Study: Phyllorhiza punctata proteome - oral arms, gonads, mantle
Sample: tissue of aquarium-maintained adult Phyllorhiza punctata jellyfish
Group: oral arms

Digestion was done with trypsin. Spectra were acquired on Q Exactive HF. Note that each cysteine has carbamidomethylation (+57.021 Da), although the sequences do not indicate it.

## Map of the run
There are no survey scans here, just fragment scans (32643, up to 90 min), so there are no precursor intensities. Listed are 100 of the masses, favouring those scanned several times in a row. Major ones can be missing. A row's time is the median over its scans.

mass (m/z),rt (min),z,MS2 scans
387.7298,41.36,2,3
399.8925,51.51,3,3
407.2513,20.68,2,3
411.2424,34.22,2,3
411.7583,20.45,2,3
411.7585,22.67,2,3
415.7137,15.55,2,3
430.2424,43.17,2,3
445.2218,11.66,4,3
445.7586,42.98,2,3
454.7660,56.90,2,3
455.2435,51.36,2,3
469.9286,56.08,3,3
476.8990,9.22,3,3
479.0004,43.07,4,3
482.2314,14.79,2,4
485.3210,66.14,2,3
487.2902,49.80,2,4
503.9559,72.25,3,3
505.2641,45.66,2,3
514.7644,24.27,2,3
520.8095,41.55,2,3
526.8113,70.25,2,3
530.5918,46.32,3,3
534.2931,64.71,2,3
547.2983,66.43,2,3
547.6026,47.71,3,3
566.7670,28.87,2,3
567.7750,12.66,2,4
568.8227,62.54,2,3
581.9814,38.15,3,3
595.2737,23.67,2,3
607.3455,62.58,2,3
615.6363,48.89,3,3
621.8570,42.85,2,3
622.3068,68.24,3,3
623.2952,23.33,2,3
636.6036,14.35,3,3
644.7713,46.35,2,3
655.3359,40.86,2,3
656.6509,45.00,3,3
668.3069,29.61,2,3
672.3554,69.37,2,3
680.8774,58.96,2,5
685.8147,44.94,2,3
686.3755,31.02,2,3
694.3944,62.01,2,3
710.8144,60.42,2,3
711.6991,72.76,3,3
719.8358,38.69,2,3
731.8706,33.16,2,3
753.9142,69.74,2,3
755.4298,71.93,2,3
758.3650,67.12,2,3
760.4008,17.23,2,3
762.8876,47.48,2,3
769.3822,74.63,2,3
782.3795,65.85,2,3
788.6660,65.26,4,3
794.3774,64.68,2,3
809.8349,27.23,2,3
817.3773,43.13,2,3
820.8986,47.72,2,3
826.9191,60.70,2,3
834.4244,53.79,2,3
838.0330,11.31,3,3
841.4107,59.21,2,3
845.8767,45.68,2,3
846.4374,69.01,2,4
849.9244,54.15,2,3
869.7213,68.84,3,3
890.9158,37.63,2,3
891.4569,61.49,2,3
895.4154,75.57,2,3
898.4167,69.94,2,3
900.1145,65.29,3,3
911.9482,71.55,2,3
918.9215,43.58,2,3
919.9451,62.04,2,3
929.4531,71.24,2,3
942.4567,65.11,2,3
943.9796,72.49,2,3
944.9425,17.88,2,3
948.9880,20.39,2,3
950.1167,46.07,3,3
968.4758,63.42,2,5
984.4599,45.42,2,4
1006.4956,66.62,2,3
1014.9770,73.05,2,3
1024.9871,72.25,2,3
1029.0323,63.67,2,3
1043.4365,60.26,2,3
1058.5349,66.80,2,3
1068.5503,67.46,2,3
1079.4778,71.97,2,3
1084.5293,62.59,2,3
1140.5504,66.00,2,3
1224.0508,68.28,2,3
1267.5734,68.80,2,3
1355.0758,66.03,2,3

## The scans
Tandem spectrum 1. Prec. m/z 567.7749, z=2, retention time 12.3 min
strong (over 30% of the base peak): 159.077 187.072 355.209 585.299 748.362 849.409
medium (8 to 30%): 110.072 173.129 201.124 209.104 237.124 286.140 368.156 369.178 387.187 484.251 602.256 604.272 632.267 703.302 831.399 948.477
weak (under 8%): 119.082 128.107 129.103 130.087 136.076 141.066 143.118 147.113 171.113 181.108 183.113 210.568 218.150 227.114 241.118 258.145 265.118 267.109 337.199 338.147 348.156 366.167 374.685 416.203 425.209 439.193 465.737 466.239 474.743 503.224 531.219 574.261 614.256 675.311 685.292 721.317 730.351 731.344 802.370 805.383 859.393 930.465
Fragment annotation: 147.113 = y1+, 218.150 = y2+, 355.209 = y3+, 484.251 = y4+, 585.299 = y5+, 748.362 = y6+, 374.685 = y6++, 849.409 = y7+, 425.209 = y7++, 948.477 = y8+, 474.743 = y8++, 187.072 = b2+, 286.140 = b3+, 387.187 = b4+, 129.103 = y1-H2O+, 130.087 = y1-NH3+, 201.124 = y2-NH3+, 337.199 = y3-H2O+, 466.239 = y4-H2O+, 730.351 = y6-H2O+, 366.167 = y6-NH3++, 831.399 = y7-H2O+, 416.203 = y7-H2O++, 930.465 = y8-H2O+, 465.737 = y8-H2O++, 369.178 = b4-H2O+, 159.077 = a2+, 258.145 = a3+, 143.118 = AV-CO internal, 171.113 = AV internal, 181.108 = HA-CO internal, 209.104 = HA internal, 237.124 = TY-CO internal, 265.118 = TY internal, 267.109 = EH internal, 338.147 = EHA internal, 368.156 = TEH internal, 439.193 = TEHA internal, 531.219 = YTEH internal, 110.072 = imm(H), 136.076 = imm(Y)
Likeliest peptide: DAVTYTEHAK - 99%

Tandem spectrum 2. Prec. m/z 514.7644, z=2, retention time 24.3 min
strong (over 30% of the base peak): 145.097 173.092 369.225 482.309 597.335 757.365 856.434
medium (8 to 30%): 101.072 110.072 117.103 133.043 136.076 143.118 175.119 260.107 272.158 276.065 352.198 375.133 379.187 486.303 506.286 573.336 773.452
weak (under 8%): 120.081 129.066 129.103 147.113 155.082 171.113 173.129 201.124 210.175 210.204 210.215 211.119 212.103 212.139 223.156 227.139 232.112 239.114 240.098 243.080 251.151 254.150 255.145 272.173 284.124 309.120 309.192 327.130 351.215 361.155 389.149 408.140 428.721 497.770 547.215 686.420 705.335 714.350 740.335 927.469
Fragment annotation: 175.119 = y1+, 272.173 = y2+, 369.225 = y3+, 482.309 = y4+, 597.335 = y5+, 379.187 = y6++, 856.434 = y7+, 428.721 = y7++, 927.469 = y8+, 173.092 = b2+, 272.158 = b3+, 547.215 = b5+, 255.145 = y2-NH3+, 351.215 = y3-H2O+, 352.198 = y3-NH3+, 740.335 = y6-NH3+, 155.082 = b2-H2O+, 254.150 = b3-H2O+, 145.097 = a2+, 143.118 = AV-CO internal, 171.113 = AV internal, 232.112 = VC-CO internal, 260.107 = VC internal, 276.065 = CD internal, 375.133 = VCD internal, 389.149 = CDI internal, 133.043 = imm(C(cam))
Likeliest peptide: TAVCDIPPR - 99%

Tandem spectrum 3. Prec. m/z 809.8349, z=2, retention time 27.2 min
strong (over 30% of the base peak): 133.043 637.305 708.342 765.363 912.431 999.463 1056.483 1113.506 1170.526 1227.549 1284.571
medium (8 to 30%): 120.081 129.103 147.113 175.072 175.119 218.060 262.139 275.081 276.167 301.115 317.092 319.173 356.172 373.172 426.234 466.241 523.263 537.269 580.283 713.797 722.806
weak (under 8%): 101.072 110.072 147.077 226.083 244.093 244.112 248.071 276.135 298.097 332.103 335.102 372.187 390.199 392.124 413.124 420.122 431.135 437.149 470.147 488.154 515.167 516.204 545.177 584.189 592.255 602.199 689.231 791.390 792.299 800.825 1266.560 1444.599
Fragment annotation: 175.119 = y1+, 319.173 = y3+, 466.241 = y4+, 523.263 = y5+, 580.283 = y6+, 637.305 = y7+, 708.342 = y8+, 765.363 = y9+, 912.431 = y10+, 999.463 = y11+, 1056.483 = y12+, 1113.506 = y13+, 1170.526 = y14+, 1227.549 = y15+, 1284.571 = y16+, 1444.599 = y17+, 722.806 = y17++, 175.072 = b2+, 335.102 = b3+, 392.124 = b4+, 1266.560 = y16-H2O+, 713.797 = y17-H2O++, 317.092 = b3-H2O+, 431.135 = b5-H2O+, 488.154 = b6-H2O+, 545.177 = b7-H2O+, 602.199 = b8-H2O+, 689.231 = b9-H2O+, 147.077 = a2+, 800.825 = precursor-H2O++, 218.060 = CG internal, 248.071 = SC internal, 275.081 = CGG internal, 276.135 = FGA internal, 332.103 = CGGG internal, 120.081 = imm(F), 133.043 = imm(C(cam))
Likeliest peptide: SSCGGGGGSFGAGGGFGSR - 99%

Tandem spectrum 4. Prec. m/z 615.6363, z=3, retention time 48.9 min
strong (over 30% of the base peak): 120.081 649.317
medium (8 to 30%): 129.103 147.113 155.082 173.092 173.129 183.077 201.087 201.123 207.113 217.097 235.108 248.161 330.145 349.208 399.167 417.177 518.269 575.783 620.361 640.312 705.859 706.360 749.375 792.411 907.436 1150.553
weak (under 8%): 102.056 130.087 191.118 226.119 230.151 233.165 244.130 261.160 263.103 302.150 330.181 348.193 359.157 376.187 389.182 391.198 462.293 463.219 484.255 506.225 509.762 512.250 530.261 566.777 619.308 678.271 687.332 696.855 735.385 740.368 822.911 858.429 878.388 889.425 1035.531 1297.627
Fragment annotation: 147.113 = y1+, 248.161 = y2+, 349.208 = y3+, 462.293 = y4+, 620.361 = y6+, 735.385 = y7+, 792.411 = y8+, 907.436 = y9+, 1035.531 = y10+, 518.269 = y10++, 1150.553 = y11+, 575.783 = y11++, 1297.627 = y12+, 649.317 = y12++, 705.859 = y13++, 749.375 = y14++, 822.911 = y15++, 858.429 = y16++, 201.087 = b2+, 129.103 = y1-H2O+, 130.087 = y1-NH3+, 230.151 = y2-H2O+, 889.425 = y9-H2O+, 566.777 = y11-H2O++, 640.312 = y12-H2O++, 696.855 = y13-H2O++, 740.368 = y14-H2O++, 183.077 = b2-H2O+, 330.145 = b3-H2O+, 417.177 = b4-H2O+, 530.261 = b5-H2O+, 102.056 = a1+, 173.092 = a2+, 173.129 = SL-CO internal, 201.123 = SL internal, 207.113 = FS-CO internal, 217.097 = FS-H2O internal, 233.165 = LF-CO internal, 235.108 = FS internal, 244.130 = DK internal, 261.160 = LF internal, 263.103 = FD internal, 330.181 = FSL-H2O internal, 348.193 = FSL internal, 359.157 = DKD internal, 376.187 = LFD internal, 391.198 = FDK internal, 463.219 = SLFD internal, 506.225 = FDKD internal, 120.081 = imm(F), 706.360 = y13++ M+1
Likeliest peptide: EAFSLFDKDGDGTITTK - 99%

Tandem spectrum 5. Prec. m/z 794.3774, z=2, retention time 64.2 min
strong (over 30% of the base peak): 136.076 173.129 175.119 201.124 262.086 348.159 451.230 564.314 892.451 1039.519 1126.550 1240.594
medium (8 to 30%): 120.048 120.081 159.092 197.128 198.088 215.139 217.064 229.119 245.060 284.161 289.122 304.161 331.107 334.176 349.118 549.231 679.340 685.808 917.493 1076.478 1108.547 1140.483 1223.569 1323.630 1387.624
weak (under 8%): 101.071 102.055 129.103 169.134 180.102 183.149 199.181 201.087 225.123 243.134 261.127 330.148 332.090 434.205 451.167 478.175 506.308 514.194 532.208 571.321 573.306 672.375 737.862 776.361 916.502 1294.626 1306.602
Fragment annotation: 175.119 = y1+, 304.161 = y2+, 451.230 = y3+, 564.314 = y4+, 679.340 = y5+, 892.451 = y7+, 1039.519 = y8+, 1126.550 = y9+, 1240.594 = y10+, 1387.624 = y11+, 201.124 = b2+, 348.159 = b3+, 549.231 = b5+, 434.205 = y3-NH3+, 776.361 = y6-NH3+, 1108.547 = y9-H2O+, 1223.569 = y10-NH3+, 1323.630 = y11-CH4SO+, 685.808 = y11-NH3++, 284.161 = b3-CH4SO+, 330.148 = b3-H2O+, 532.208 = b5-NH3+, 173.129 = a2+, 229.119 = DI internal, 261.127 = IM[+15.9949] internal, 262.086 = M[+15.9949]N internal, 331.107 = M[+15.9949]NS-H2O internal, 334.176 = SFV internal, 349.118 = M[+15.9949]NS internal, 102.055 = imm(E), 120.081 = imm(F)
Likeliest peptide: SIM[+15.9949]NSFVNDIFER - 99%

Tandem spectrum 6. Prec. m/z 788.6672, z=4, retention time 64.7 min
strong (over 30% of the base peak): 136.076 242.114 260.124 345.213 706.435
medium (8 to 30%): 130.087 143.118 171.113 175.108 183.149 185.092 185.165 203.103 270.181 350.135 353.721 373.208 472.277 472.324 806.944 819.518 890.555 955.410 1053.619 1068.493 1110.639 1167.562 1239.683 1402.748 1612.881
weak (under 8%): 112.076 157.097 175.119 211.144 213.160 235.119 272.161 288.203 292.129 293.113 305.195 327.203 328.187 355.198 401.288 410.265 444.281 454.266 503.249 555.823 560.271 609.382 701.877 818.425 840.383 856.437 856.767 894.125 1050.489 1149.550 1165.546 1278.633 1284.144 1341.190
Fragment annotation: 175.119 = y1+, 288.203 = y2+, 401.288 = y3+, 472.324 = y4+, 609.382 = y5+, 305.195 = y5++, 706.435 = y6+, 353.721 = y6++, 819.518 = y7+, 410.265 = y7++, 890.555 = y8+, 1053.619 = y9+, 1110.639 = y10+, 555.823 = y10++, 1239.683 = y11+, 1402.748 = y12+, 701.877 = y12++, 1612.881 = y14+, 806.944 = y14++, 1284.144 = y24++, 856.437 = y24+++, 203.103 = b2+, 260.124 = b3+, 373.208 = b4+, 472.277 = b5+, 185.092 = b2-H2O+, 242.114 = b3-H2O+, 355.198 = b4-H2O+, 454.266 = b5-H2O+, 175.108 = a2+, 345.213 = a4+, 444.281 = a5+, 143.118 = GI-CO internal, 157.097 = GV internal, 171.113 = GI internal, 183.149 = PI-CO internal, 185.165 = IV-CO internal, 211.144 = PI internal, 213.160 = IV internal, 235.119 = PH internal, 270.181 = GIV internal, 272.161 = TGI internal, 292.129 = GYA internal, 293.113 = YE internal, 328.187 = VLD internal, 350.135 = YEG internal, 503.249 = PIYE internal, 560.271 = PIYEG internal, 136.076 = imm(Y), 856.767 = y24+++ M+1
Likeliest peptide: TTGIVLDSGDGVSHTVPIYEGYALPHAILR - 75% or TTGIVLDSGDGVSHTVPIYEGFSLPHAILR - 25%

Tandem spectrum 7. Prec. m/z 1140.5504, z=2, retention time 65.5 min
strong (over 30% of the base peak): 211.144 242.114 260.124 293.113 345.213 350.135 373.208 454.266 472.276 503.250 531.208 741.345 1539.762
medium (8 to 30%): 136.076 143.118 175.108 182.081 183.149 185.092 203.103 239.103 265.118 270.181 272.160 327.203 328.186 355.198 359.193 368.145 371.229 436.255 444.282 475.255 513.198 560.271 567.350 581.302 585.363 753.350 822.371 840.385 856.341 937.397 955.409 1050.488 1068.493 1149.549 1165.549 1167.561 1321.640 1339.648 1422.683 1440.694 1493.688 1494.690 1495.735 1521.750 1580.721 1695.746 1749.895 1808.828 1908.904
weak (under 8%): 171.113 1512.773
Fragment annotation: 182.081 = y1+, 239.103 = y2+, 368.145 = y3+, 531.208 = y4+, 741.345 = y6+, 1165.549 = y10+, 1321.640 = y12+, 1493.688 = y14+, 1580.721 = y15+, 1695.746 = y16+, 1808.828 = y17+, 203.103 = b2+, 260.124 = b3+, 373.208 = b4+, 472.276 = b5+, 585.363 = b6+, 1339.648 = b14+, 1440.694 = b15+, 1539.762 = b16+, 1749.895 = b18+, 350.135 = y3-H2O+, 513.198 = y4-H2O+, 185.092 = b2-H2O+, 242.114 = b3-H2O+, 355.198 = b4-H2O+, 454.266 = b5-H2O+, 567.350 = b6-H2O+, 1422.683 = b15-H2O+, 1521.750 = b16-H2O+, 175.108 = a2+, 345.213 = a4+, 444.282 = a5+, 143.118 = GI-CO internal, 171.113 = GI internal, 183.149 = PI-CO internal, 211.144 = PI internal, 265.118 = YE-CO internal, 270.181 = GIV internal, 272.160 = TGI internal, 293.113 = YE internal, 328.186 = VLD internal, 371.229 = TGIV internal, 503.250 = PIYE internal, 560.271 = PIYEG internal, 136.076 = imm(Y), 1494.690 = y14+ M+1
Likeliest peptide: TTGIVLDSGDGVSHTVPIYEGY - 99%

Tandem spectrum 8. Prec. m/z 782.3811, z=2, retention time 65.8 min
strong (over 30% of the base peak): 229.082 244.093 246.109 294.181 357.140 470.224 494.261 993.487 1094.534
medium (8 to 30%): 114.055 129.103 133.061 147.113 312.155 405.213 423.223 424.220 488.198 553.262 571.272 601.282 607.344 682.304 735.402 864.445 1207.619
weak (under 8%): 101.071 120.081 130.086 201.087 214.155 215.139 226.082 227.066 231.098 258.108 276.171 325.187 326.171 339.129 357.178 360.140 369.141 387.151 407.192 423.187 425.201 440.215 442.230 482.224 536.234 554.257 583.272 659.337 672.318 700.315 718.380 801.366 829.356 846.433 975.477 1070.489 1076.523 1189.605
Fragment annotation: 147.113 = y1+, 294.181 = y2+, 423.223 = y3+, 494.261 = y4+, 607.344 = y5+, 735.402 = y6+, 864.445 = y7+, 993.487 = y8+, 1094.534 = y9+, 1207.619 = y10+, 114.055 = b1+, 229.082 = b2+, 357.140 = b3+, 470.224 = b4+, 571.272 = b5+, 700.315 = b6+, 829.356 = b7+, 1070.489 = b9+, 129.103 = y1-H2O+, 130.086 = y1-NH3+, 276.171 = y2-H2O+, 405.213 = y3-H2O+, 718.380 = y6-NH3+, 846.433 = y7-H2O+, 975.477 = y8-H2O+, 1076.523 = y9-H2O+, 1189.605 = y10-H2O+, 659.337 = y11-H2O++, 339.129 = b3-H2O+, 553.262 = b5-H2O+, 682.304 = b6-H2O+, 201.087 = a2+, 442.230 = a4+, 672.318 = a6+, 801.366 = a7+, 215.139 = LT internal, 231.098 = TE internal, 244.093 = DQ internal, 258.108 = EQ internal, 357.178 = DQL internal, 360.140 = TEE internal, 369.141 = EEQ-H2O internal, 387.151 = EEQ internal, 488.198 = TEEQ internal, 101.071 = imm(Q), 120.081 = imm(F)
Likeliest peptide: [+42.0106]-ADQLTEEQIAEFK - 99%

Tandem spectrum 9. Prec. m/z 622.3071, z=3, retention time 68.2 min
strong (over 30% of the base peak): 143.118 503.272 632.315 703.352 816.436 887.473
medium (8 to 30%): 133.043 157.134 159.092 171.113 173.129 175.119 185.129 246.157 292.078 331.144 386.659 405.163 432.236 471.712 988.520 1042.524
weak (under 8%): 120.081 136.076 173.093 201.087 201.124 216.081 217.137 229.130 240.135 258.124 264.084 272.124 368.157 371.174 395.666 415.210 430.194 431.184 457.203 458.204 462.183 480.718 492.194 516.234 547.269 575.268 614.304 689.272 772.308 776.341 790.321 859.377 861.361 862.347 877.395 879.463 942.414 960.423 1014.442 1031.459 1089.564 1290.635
Fragment annotation: 175.119 = y1+, 246.157 = y2+, 432.236 = y3+, 503.272 = y4+, 632.315 = y5+, 703.352 = y6+, 816.436 = y7+, 887.473 = y8+, 988.520 = y9+, 1089.564 = y10+, 1290.635 = y12+, 171.113 = b2+, 331.144 = b3+, 462.183 = b4+, 575.268 = b5+, 776.341 = b7+, 877.395 = b8+, 229.130 = y2-NH3+, 415.210 = y3-NH3+, 614.304 = y5-H2O+, 859.377 = b8-H2O+, 960.423 = b9-H2O+, 1031.459 = b10-H2O+, 143.118 = a2+, 547.269 = a5+, 157.134 = AI-CO internal, 173.093 = TA internal, 173.129 = LS-CO internal, 185.129 = AI internal, 201.087 = AE internal, 201.124 = LS internal, 258.124 = AW internal, 264.084 = CM-CO internal, 272.124 = AEA internal, 292.078 = CM internal, 405.163 = CML internal, 458.204 = AEAW internal, 492.194 = CMLS internal, 133.043 = imm(C(cam)), 159.092 = imm(W)
Likeliest peptide: AVCMLSNTTAIAEAWAR - 99%

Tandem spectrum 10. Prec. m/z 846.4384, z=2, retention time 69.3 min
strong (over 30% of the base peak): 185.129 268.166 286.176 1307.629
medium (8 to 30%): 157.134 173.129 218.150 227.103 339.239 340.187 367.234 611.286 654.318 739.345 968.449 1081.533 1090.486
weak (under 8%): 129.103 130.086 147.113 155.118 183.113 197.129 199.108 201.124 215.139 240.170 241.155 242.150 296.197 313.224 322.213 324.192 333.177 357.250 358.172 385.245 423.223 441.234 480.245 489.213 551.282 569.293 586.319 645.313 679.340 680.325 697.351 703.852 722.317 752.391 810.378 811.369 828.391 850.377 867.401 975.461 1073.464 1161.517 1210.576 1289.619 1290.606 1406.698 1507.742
Fragment annotation: 147.113 = y1+, 218.150 = y2+, 333.177 = y3+, 480.245 = y4+, 611.286 = y5+, 739.345 = y6+, 867.401 = y7+, 968.449 = y8+, 1081.533 = y9+, 1210.576 = y10+, 1307.629 = y11+, 654.318 = y11++, 1406.698 = y12+, 703.852 = y12++, 1507.742 = y13+, 185.129 = b2+, 286.176 = b3+, 385.245 = b4+, 129.103 = y1-H2O+, 130.086 = y1-NH3+, 201.124 = y2-NH3+, 722.317 = y6-NH3+, 850.377 = y7-NH3+, 1289.619 = y11-H2O+, 1290.606 = y11-NH3+, 645.313 = y11-H2O++, 268.166 = b3-H2O+, 367.234 = b4-H2O+, 157.134 = a2+, 357.250 = a4+, 197.129 = VP internal, 199.108 = PE-CO internal, 215.139 = LT internal, 227.103 = PE internal, 340.187 = PEL internal, 358.172 = TQQ internal, 441.234 = PELT internal, 489.213 = TQQM internal, 569.293 = PELTQ internal, 697.351 = PELTQQ internal
Likeliest peptide: ALTVPELTQQMFDAK - 99%

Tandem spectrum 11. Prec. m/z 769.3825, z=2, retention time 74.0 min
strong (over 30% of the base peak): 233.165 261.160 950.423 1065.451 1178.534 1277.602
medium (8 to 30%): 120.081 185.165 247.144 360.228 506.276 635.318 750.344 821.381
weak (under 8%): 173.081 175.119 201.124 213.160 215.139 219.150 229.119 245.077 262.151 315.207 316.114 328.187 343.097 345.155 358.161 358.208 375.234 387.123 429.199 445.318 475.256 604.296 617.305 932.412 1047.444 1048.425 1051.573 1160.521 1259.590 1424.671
Fragment annotation: 175.119 = y1+, 262.151 = y2+, 375.234 = y3+, 506.276 = y4+, 635.318 = y5+, 750.344 = y6+, 821.381 = y7+, 950.423 = y8+, 1065.451 = y9+, 1178.534 = y10+, 1277.602 = y11+, 1424.671 = y12+, 261.160 = b2+, 360.228 = b3+, 358.208 = y3-NH3+, 617.305 = y5-H2O+, 932.412 = y8-H2O+, 1047.444 = y9-H2O+, 1048.425 = y9-NH3+, 1160.521 = y10-H2O+, 1259.590 = y11-H2O+, 233.165 = a2+, 185.165 = VL-CO internal, 201.124 = LS internal, 213.160 = VL internal, 219.150 = FV-CO internal, 229.119 = LD internal, 245.077 = DE internal, 247.144 = FV internal, 316.114 = DEA internal, 328.187 = VLD internal, 358.161 = LDE internal, 429.199 = LDEA internal, 475.256 = FVLD internal, 120.081 = imm(F)
Likeliest peptide: LFVLDEADEMLSR - 99%

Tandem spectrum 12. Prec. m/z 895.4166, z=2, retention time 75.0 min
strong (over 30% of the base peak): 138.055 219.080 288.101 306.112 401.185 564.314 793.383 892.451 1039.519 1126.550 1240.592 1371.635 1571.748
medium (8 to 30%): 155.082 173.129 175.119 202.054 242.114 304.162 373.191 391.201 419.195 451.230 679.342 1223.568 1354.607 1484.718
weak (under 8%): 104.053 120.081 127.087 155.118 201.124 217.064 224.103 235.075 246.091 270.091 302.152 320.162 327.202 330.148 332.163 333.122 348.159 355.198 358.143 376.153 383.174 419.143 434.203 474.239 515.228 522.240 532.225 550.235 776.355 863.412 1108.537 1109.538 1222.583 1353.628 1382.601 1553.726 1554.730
Relative to scan 5, this peptide measures about 202.08 Da heavier. Shared peaks include scan 5's y2+, y3+, y4+, y5+, y7+, y8+, y9+ and y10+. Moved by the same mass: that scan's b3+ to 550.235 (b5+ here).
Fragment annotation: 175.119 = y1+, 304.162 = y2+, 451.230 = y3+, 564.314 = y4+, 679.342 = y5+, 793.383 = y6+, 892.451 = y7+, 1039.519 = y8+, 1126.550 = y9+, 1240.592 = y10+, 1371.635 = y11+, 1484.718 = y12+, 1571.748 = y13+, 219.080 = b2+, 306.112 = b3+, 419.195 = b4+, 550.235 = b5+, 434.203 = y3-NH3+, 776.355 = y6-NH3+, 1108.537 = y9-H2O+, 1222.583 = y10-H2O+, 1223.568 = y10-NH3+, 1353.628 = y11-H2O+, 1354.607 = y11-NH3+, 1553.726 = y13-H2O+, 1554.730 = y13-NH3+, 155.082 = b2-CH4SO+, 242.114 = b3-CH4SO+, 288.101 = b3-H2O+, 355.198 = b4-CH4SO+, 401.185 = b4-H2O+, 532.225 = b5-H2O+, 391.201 = a4+, 522.240 = a5+, 863.412 = precursor-CH4SO++, 173.129 = SI-CO internal, 201.124 = SI internal, 217.064 = M[+15.9949]S-H2O internal, 235.075 = M[+15.9949]S internal, 246.091 = MN internal, 330.148 = M[+15.9949]SI-H2O internal, 332.163 = SIM internal, 333.122 = MNS internal, 348.159 = M[+15.9949]SI internal, 104.053 = imm(M), 120.081 = imm(F), 1109.538 = y9-H2O+ M+1
Likeliest peptide: AM[+15.9949]SIMNSFVNDIFER - 99%

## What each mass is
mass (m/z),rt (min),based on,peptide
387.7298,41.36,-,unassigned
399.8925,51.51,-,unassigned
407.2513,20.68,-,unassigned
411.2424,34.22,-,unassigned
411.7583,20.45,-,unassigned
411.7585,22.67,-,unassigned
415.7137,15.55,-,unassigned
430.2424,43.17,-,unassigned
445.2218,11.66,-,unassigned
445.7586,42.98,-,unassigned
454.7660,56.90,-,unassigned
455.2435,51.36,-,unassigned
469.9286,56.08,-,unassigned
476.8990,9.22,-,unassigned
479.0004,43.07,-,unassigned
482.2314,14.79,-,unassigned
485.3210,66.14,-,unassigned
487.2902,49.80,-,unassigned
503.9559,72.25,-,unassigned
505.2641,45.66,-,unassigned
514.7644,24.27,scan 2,TAVCDIPPR
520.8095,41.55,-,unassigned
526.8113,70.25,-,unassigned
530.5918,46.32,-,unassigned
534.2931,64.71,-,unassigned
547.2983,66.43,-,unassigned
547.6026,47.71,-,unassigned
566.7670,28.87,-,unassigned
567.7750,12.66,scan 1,DAVTYTEHAK
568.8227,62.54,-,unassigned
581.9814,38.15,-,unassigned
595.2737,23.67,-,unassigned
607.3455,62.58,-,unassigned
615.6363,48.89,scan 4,EAFSLFDKDGDGTITTK
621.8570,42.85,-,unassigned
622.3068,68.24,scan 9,AVCMLSNTTAIAEAWAR
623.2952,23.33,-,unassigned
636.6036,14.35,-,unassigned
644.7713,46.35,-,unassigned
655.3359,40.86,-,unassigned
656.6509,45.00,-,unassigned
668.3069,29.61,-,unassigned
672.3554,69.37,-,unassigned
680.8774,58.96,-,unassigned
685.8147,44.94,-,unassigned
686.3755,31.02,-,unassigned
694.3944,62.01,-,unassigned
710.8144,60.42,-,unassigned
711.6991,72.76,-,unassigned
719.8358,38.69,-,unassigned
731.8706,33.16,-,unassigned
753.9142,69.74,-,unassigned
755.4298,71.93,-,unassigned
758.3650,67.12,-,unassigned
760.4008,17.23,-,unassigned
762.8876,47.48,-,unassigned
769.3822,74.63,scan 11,LFVLDEADEMLSR
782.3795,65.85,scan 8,[+42.0106]-ADQLTEEQIAEFK
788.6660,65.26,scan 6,TTGIVLDSGDGVSHTVPIYEGYALPHAILR (uncertain)
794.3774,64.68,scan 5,SIM[+15.9949]NSFVNDIFER
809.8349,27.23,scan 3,SSCGGGGGSFGAGGGFGSR
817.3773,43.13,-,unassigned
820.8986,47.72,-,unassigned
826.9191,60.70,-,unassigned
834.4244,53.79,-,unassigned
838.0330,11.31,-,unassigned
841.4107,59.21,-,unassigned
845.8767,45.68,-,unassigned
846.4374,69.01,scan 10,ALTVPELTQQMFDAK
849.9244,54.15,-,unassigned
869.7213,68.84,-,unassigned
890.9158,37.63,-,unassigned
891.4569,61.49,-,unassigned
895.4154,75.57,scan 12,AM[+15.9949]SIMNSFVNDIFER
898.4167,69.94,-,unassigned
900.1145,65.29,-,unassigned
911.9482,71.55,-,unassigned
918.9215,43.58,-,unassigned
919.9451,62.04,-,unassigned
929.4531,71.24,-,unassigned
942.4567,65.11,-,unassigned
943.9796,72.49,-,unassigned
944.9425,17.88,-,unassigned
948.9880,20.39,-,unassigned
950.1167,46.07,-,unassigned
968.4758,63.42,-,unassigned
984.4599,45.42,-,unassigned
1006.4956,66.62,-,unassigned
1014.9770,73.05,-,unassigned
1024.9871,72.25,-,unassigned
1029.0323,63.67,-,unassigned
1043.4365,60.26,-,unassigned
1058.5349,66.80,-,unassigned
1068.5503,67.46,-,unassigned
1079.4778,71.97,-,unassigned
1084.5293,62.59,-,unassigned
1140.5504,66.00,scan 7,TTGIVLDSGDGVSHTVPIYEGY
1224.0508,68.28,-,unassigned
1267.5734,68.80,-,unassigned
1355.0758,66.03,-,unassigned